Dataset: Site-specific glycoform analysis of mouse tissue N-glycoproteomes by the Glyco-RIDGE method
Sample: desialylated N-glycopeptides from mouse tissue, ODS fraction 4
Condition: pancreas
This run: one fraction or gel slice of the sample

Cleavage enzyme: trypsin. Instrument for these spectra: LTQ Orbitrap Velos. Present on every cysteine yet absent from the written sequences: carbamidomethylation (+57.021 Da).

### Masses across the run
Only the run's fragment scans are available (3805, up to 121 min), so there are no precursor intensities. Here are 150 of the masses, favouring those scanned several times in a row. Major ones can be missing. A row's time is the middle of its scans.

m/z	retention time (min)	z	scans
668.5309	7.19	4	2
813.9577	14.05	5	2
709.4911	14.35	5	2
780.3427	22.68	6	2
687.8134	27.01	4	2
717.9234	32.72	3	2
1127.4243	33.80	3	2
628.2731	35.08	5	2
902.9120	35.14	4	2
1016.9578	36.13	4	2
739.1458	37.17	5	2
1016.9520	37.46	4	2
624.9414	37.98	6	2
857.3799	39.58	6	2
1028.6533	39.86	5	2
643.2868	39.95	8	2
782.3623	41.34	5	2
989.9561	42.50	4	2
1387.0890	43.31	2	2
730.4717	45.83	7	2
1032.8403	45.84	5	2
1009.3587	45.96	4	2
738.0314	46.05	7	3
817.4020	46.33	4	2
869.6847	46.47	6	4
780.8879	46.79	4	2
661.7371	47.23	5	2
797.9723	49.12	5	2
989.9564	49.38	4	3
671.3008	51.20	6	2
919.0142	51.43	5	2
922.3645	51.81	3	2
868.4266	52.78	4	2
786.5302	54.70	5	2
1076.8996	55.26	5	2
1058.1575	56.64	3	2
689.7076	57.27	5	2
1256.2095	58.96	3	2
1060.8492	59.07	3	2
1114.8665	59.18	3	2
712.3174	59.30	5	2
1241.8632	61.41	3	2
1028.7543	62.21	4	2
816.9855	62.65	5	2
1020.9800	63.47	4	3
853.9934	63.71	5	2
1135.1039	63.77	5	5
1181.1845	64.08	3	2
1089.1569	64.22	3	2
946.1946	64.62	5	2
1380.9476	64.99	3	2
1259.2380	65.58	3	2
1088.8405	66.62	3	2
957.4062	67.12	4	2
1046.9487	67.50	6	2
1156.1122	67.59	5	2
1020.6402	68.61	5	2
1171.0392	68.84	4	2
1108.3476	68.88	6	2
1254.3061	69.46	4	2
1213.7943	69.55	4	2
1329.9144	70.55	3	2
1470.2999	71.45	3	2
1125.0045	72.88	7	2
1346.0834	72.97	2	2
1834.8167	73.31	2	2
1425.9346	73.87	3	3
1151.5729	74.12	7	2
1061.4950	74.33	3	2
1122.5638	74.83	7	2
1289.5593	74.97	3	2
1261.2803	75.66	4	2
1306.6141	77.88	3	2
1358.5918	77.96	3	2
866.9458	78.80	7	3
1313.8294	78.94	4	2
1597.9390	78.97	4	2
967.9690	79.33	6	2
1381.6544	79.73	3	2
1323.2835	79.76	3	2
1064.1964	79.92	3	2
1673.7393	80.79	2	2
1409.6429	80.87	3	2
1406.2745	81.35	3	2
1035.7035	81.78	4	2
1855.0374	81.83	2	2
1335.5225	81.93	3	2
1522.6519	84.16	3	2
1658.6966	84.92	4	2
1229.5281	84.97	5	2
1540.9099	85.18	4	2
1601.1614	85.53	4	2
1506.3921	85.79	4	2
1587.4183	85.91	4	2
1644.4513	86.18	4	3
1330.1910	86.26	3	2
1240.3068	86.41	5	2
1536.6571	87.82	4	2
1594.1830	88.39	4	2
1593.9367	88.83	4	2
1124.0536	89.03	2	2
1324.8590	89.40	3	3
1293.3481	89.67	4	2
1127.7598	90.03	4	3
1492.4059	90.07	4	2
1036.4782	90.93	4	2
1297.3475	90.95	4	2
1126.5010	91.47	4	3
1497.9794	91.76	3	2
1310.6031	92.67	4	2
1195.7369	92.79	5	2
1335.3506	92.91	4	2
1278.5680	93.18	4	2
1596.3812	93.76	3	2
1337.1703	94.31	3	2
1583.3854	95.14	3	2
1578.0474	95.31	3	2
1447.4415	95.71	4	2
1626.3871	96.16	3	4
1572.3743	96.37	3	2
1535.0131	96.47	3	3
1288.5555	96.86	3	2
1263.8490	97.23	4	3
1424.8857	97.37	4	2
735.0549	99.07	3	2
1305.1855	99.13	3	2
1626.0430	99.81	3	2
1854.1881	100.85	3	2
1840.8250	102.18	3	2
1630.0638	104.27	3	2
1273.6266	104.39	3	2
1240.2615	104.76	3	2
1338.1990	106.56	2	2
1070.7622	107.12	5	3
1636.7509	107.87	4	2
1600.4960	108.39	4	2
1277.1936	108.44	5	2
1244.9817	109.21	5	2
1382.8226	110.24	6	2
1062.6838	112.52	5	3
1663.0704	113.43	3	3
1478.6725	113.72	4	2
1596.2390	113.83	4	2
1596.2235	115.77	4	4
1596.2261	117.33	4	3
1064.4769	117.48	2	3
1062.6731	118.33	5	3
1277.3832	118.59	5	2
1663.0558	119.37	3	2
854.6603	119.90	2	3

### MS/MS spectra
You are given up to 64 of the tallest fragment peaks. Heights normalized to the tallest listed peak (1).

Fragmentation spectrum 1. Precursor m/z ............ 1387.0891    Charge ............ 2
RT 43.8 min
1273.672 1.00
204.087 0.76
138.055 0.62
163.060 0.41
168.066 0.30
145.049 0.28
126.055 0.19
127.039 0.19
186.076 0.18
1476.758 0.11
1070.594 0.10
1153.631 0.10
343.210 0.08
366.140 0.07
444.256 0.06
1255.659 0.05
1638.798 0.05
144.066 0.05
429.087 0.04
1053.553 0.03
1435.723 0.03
Top hit: ISGVGN(HexNAc2Hex8)VTPAR (confidence 90%)
Interpreted peaks:
  138.055 HexNAc fragment
  144.066 HexNAc fragment
  168.066 HexNAc-2H2O
  186.076 HexNAc-H2O
  204.087 HexNAc
  343.210 y3
  366.140 HexHexNAc
  444.256 y4
  1070.594 Y0
  1273.672 Y1
  1476.758 Y2
  1638.798 Y3

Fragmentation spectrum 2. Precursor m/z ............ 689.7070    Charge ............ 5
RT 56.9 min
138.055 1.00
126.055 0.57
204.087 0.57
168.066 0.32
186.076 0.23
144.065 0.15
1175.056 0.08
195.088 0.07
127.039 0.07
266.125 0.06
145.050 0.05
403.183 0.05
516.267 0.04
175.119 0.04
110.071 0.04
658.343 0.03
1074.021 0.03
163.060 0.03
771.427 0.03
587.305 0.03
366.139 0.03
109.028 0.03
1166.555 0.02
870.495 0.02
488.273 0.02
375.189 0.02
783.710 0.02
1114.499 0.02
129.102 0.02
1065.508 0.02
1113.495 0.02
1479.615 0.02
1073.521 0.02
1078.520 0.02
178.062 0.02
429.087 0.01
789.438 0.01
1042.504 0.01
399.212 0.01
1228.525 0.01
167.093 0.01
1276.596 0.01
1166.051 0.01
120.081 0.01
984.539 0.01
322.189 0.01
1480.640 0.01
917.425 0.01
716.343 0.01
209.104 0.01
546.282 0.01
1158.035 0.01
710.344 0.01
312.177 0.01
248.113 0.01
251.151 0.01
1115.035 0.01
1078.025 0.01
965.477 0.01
Top hit: GHAHLAALVNHDSYN(HexNAc4Hex3)FSHR (confidence 90%)
Interpreted peaks:
  110.071 immonium H
  120.081 immonium F
  138.055 HexNAc fragment
  144.065 HexNAc fragment
  167.093 a2
  168.066 HexNAc-2H2O
  175.119 y1
  186.076 HexNAc-H2O
  195.088 b2
  204.087 HexNAc
  209.104 internal HA
  248.113 b3-H2O
  251.151 internal HL
  266.125 b3
  312.177 y2
  322.189 internal AHL
  366.139 HexHexNAc
  375.189 a4
  399.212 y3
  403.183 b4
  488.273 a5
  516.267 b5
  546.282 y4
  587.305 b6
  658.343 b7
  771.427 b8
  783.710 Y1^3+
  870.495 b9
  984.539 b10
  1073.521 Y0^2+
  1074.021 Y0^2+ isotope
  1175.056 Y1^2+
  1276.596 Y2^2+

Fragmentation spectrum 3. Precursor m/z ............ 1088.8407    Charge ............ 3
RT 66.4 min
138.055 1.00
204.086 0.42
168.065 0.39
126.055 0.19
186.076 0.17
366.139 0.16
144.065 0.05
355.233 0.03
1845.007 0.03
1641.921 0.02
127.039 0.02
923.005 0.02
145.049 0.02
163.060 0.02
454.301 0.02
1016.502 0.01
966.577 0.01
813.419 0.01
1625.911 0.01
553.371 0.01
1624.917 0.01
Top hit: LLQVVYLHSNN(HexNAc4Hex5)ITK (confidence 90%)
Interpreted peaks:
  138.055 HexNAc fragment
  144.065 HexNAc fragment
  168.065 HexNAc-2H2O
  186.076 HexNAc-H2O
  204.086 HexNAc
  355.233 b3
  366.139 HexHexNAc
  454.301 b4
  553.371 b5
  813.419 y7
  923.005 Y1^2+
  966.577 b8
  1641.921 Y0
  1845.007 Y1

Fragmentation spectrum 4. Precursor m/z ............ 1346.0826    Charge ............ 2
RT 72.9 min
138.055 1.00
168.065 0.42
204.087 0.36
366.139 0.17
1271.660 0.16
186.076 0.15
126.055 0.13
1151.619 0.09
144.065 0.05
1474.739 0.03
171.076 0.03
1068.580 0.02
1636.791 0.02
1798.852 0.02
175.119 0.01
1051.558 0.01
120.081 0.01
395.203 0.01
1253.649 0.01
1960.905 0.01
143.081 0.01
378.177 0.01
Top hit: FN(HexNAc4Hex5)VSLIYGR (confidence 90%)
Interpreted peaks:
  120.081 immonium F
  138.055 HexNAc fragment
  144.065 HexNAc fragment
  168.065 HexNAc-2H2O
  175.119 y1
  186.076 HexNAc-H2O
  204.087 HexNAc
  366.139 HexHexNAc
  378.177 y3-NH3
  395.203 y3
  1068.580 Y0
  1271.660 Y1
  1474.739 Y2
  1636.791 Y3
  1798.852 Y4
  1960.905 Y5

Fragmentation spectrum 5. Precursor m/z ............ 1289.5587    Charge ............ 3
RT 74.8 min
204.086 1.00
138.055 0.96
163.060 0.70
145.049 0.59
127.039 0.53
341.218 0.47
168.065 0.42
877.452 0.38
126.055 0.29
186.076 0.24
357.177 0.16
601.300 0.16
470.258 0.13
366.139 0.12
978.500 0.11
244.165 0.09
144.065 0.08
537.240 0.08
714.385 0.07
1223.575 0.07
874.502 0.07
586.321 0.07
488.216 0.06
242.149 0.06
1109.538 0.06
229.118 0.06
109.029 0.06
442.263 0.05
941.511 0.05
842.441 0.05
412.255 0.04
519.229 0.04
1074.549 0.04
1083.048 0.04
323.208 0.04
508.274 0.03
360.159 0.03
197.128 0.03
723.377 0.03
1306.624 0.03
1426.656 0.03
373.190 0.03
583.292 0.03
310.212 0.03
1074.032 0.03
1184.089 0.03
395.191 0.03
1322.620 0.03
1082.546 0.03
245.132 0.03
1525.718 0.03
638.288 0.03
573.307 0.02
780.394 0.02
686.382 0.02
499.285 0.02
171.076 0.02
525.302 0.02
Top hit: GALDLMLQVN(HexNAc2Hex8)MTPGHSSAPPK (confidence 90%)
Interpreted peaks:
  138.055 HexNAc fragment
  144.065 HexNAc fragment
  168.065 HexNAc-2H2O
  186.076 HexNAc-H2O
  204.086 HexNAc
  229.118 internal LD
  242.149 b3
  244.165 y2
  245.132 internal LM
  323.208 y3-H2O
  341.218 y3
  357.177 b4
  360.159 internal DLM
  366.139 HexHexNAc
  373.190 internal MLQ
  412.255 y4
  442.263 a5
  470.258 b5
  499.285 y5
  537.240 internal PGHSSA
  573.307 a6
  583.292 b6-H2O
  586.321 y6
  601.300 b6
  714.385 b7
  723.377 y7
  780.394 y8
  842.441 b8
  877.452 y9
  941.511 b9
  978.500 y10
  1082.546 Y0^2+
  1083.048 Y0^2+ isotope
  1109.538 y11
  1184.089 Y1^2+
  1223.575 y12

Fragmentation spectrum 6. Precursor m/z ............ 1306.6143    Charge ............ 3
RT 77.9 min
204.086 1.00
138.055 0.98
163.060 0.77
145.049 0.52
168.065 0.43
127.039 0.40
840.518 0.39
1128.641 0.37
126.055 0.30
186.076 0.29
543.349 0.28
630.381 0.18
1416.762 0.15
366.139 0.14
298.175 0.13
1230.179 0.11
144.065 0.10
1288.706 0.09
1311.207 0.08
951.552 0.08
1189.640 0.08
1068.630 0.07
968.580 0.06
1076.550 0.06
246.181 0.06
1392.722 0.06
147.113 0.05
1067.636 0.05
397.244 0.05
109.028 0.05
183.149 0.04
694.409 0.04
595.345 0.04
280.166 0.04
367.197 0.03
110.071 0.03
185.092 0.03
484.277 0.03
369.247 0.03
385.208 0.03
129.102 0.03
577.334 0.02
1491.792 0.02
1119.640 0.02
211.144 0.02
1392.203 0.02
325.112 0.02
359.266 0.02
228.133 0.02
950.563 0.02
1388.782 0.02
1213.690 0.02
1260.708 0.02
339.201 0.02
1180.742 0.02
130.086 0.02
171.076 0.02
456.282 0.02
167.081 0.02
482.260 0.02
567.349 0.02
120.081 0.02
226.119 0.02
Top hit: SRTN(HexNAc2Hex9)LTSLLVQPISPSLVK (confidence 90%)
Interpreted peaks:
  129.102 y1-H2O
  130.086 y1-NH3
  138.055 HexNAc fragment
  144.065 HexNAc fragment
  147.113 y1
  167.081 internal SP-H2O
  168.065 HexNAc-2H2O
  183.149 internal PI-CO
  185.092 internal SP
  186.076 HexNAc-H2O
  204.086 HexNAc
  211.144 internal PI
  226.119 internal QP
  228.133 internal NL
  246.181 y2
  280.166 internal PIS-H2O
  298.175 internal PIS
  339.201 internal QPI
  359.266 y3
  366.139 HexHexNAc
  385.208 internal ISPS
  397.244 internal PSLV
  482.260 internal PISPS
  543.349 y5
  595.345 internal PISPSL
  630.381 y6
  840.518 y8
  950.563 y9-H2O
  951.552 y9-NH3
  968.580 y9
  1067.636 y10
  1128.641 Y1^2+
  1213.690 b11
  1230.179 Y2^2+
  1311.207 Y3^2+

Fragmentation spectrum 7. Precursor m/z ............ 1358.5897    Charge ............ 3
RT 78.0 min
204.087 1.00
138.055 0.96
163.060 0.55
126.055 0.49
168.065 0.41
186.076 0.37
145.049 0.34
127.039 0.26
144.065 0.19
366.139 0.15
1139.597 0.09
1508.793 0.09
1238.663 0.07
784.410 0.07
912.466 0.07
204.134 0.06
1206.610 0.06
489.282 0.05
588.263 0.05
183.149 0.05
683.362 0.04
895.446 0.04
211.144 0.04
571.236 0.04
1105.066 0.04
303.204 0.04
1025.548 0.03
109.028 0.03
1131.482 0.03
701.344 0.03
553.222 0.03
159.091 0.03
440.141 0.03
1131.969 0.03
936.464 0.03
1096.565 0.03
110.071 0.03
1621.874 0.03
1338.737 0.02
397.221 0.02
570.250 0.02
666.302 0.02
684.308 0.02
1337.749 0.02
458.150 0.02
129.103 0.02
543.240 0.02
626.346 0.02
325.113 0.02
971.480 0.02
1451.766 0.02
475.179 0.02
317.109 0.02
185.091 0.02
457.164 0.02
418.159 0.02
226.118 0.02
Top hit: SN(HexNAc2Hex9)DTGLLGNVVNIQTGHWVGK (confidence 90%)
Interpreted peaks:
  110.071 immonium H
  129.103 y1-H2O
  138.055 HexNAc fragment
  144.065 HexNAc fragment
  159.091 immonium W
  168.065 HexNAc-2H2O
  186.076 HexNAc-H2O
  204.087 HexNAc
  204.134 y2
  303.204 y3
  317.109 b3
  366.139 HexHexNAc
  418.159 b4
  457.164 b5-H2O
  458.150 b5-NH3
  475.179 b5
  489.282 y4
  570.250 b6-H2O
  571.236 b6-NH3
  588.263 b6
  626.346 y5
  683.362 y6
  701.344 b7
  784.410 y7
  895.446 y8-NH3
  912.466 y8
  971.480 b10
  1025.548 y9
  1105.066 Y0^2+
  1139.597 y10
  1206.610 Y1^2+
  1238.663 y11
  1337.749 y12
  1451.766 y13
  1508.793 y14
  1621.874 y15

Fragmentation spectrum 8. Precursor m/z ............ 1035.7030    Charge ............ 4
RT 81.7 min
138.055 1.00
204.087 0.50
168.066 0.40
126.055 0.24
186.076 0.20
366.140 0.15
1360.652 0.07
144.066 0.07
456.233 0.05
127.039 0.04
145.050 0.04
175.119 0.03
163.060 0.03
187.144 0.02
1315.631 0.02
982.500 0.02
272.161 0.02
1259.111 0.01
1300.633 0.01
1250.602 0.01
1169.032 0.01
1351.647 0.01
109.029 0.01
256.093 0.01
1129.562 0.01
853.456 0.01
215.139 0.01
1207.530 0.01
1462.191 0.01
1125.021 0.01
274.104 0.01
Top hit: TLGISPFHEFADVVFTAN(HexNAc4Hex5)DSGHR (confidence 90%)
Interpreted peaks:
  138.055 HexNAc fragment
  144.066 HexNAc fragment
  168.066 HexNAc-2H2O
  175.119 y1
  186.076 HexNAc-H2O
  187.144 a2
  204.087 HexNAc
  215.139 b2
  272.161 b3
  366.140 HexHexNAc
  456.233 y4
  853.456 b8
  982.500 b9
  1129.562 b10
  1259.111 Y0^2+
  1315.631 b12
  1360.652 Y1^2+
  1462.191 Y2^2+

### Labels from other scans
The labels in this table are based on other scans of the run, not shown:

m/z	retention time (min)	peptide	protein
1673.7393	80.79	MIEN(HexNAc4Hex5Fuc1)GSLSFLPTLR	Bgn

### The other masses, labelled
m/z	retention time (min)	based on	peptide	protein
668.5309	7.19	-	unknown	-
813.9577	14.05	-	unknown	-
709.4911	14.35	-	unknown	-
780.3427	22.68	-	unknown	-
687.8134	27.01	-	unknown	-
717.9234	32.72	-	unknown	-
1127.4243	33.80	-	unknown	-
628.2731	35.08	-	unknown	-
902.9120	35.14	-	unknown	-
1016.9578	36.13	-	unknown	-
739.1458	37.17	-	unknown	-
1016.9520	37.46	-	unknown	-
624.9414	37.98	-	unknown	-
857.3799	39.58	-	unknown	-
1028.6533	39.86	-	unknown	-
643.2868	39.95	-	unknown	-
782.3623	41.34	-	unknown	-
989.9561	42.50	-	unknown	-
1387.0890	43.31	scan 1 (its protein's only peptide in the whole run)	ISGVGN(HexNAc2Hex8)VTPAR	Ctrl (rests on one peptide)
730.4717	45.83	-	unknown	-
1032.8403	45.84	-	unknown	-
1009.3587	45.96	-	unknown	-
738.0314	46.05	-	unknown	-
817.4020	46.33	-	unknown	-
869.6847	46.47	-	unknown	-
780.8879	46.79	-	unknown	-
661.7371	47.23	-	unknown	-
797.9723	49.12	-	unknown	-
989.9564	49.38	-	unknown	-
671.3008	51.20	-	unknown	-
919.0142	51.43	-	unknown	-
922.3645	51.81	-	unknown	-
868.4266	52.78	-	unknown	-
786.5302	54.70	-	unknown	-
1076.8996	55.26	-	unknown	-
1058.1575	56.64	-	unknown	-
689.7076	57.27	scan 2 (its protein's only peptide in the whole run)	GHAHLAALVNHDSYN(HexNAc4Hex3)FSHR	Ergic2 (rests on one peptide)
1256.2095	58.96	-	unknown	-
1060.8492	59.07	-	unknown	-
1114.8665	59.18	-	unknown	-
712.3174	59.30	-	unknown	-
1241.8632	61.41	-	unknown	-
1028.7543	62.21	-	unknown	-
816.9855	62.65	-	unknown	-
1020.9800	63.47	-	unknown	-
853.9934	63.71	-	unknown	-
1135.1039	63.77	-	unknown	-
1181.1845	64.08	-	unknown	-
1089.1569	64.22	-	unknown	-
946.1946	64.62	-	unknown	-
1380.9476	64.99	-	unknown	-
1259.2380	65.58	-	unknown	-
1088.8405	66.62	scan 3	LLQVVYLHSNN(HexNAc4Hex5)ITK	Bgn
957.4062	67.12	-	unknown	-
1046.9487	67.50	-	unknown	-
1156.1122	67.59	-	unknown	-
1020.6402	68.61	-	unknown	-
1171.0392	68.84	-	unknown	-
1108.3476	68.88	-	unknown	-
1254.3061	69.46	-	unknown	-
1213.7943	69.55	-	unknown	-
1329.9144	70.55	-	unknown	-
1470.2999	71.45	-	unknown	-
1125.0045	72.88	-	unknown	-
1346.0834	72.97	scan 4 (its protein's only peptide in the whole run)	FN(HexNAc4Hex5)VSLIYGR	Cfi (rests on one peptide)
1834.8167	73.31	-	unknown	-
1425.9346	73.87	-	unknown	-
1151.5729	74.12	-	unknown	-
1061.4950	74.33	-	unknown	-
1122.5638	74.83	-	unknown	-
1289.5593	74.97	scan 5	GALDLMLQVN(HexNAc2Hex8)MTPGHSSAPPK	Pm20d1
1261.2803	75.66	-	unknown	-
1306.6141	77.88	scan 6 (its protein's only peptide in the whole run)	SRTN(HexNAc2Hex9)LTSLLVQPISPSLVK	Naaladl2 (rests on one peptide)
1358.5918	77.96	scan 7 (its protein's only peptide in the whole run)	SN(HexNAc2Hex9)DTGLLGNVVNIQTGHWVGK	Edem1 (rests on one peptide)
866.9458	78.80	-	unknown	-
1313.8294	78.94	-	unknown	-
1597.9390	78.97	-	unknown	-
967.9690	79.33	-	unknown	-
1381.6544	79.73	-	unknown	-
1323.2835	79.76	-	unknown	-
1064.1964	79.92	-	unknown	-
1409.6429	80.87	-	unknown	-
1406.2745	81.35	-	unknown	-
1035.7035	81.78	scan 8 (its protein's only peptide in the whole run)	TLGISPFHEFADVVFTAN(HexNAc4Hex5)DSGHR	Ttr (rests on one peptide)
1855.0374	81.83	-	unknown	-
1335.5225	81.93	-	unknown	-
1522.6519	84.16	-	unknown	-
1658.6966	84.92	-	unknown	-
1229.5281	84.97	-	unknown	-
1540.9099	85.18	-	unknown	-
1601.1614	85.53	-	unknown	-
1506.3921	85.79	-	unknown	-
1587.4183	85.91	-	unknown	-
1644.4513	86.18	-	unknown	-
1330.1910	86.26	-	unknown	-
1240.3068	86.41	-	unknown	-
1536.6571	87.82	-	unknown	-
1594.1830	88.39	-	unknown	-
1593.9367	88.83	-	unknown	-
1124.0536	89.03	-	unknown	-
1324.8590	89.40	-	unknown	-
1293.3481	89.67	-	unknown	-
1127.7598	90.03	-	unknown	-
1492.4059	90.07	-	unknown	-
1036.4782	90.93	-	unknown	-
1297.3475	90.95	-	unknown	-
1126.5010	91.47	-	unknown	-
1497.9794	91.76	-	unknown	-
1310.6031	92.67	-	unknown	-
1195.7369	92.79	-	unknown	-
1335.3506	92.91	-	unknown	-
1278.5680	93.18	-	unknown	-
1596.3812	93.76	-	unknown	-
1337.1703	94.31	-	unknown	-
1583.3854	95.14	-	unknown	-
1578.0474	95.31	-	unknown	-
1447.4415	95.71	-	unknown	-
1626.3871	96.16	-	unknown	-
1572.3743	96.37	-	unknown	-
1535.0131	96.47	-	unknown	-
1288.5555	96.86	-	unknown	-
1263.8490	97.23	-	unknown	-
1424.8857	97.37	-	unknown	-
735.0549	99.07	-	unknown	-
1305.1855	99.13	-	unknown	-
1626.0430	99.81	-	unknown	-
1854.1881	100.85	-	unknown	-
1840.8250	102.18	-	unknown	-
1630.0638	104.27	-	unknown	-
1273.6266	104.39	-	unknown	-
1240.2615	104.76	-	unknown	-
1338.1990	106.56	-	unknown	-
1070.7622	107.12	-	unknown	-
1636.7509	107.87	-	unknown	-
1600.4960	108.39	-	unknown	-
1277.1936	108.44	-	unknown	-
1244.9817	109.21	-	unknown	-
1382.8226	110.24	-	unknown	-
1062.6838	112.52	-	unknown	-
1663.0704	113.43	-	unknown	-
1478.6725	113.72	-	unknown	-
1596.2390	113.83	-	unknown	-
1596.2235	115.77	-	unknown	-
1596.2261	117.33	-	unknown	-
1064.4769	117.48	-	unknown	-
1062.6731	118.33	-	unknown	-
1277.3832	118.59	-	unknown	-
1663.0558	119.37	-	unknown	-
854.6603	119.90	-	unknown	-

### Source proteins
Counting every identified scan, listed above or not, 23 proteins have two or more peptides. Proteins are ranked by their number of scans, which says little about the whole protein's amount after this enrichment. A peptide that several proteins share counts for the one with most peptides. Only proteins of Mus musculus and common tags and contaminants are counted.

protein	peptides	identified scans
Biglycan (Bgn, P28653)	2	20
Laminin subunit alpha-5 (Lama5, Q61001)	2	16
Decorin (Dcn, P28654)	2	15
Protein disulfide-isomerase A2 (Pdia2, D3Z6P0)	3	11
Nicastrin (Ncstn, P57716)	3	11
Aminopeptidase N (Anpep, P97449)	3	9
Integrin alpha-1 (Itga1, Q3V3R4)	3	9
Prolow-density lipoprotein receptor-related protein 1 (Lrp1, Q91ZX7)	3	7
Lysosome-associated membrane glycoprotein 1 (Lamp1, P11438)	2	7
Laminin subunit gamma-1 (Lamc1, P02468)	2	7
Lactase/phlorizin hydrolase (Lct, F8VPT3)	2	7
Carboxylesterase 1C (Ces1c, P23953)	2	6
N-fatty-acyl-amino acid synthase/hydrolase PM20D1 (Pm20d1, Q8C165)	2	5
Serum paraoxonase/lactonase 3 (Pon3, Q62087)	2	4
Hypoxia up-regulated protein 1 (Hyou1, Q9JKR6)	2	4
Glutathione hydrolase 1 proenzyme (Ggt1, Q60928)	2	4
Laminin subunit alpha-2 (Lama2, Q60675)	3	3
HMW kininogen-II (Kng2, Q6S9I3)	2	3
Collagen alpha-1(VI) chain (Col6a1, Q04857)	2	2
Laminin subunit alpha-4 (Lama4, P97927)	2	2
Fetuin-B (Fetub, Q9QXC1)	2	2
Tenascin XB (Tnxb, A0A5F8MPH8)	2	2
Mucin-2 (Fcgbp, E9Q9C6)	2	2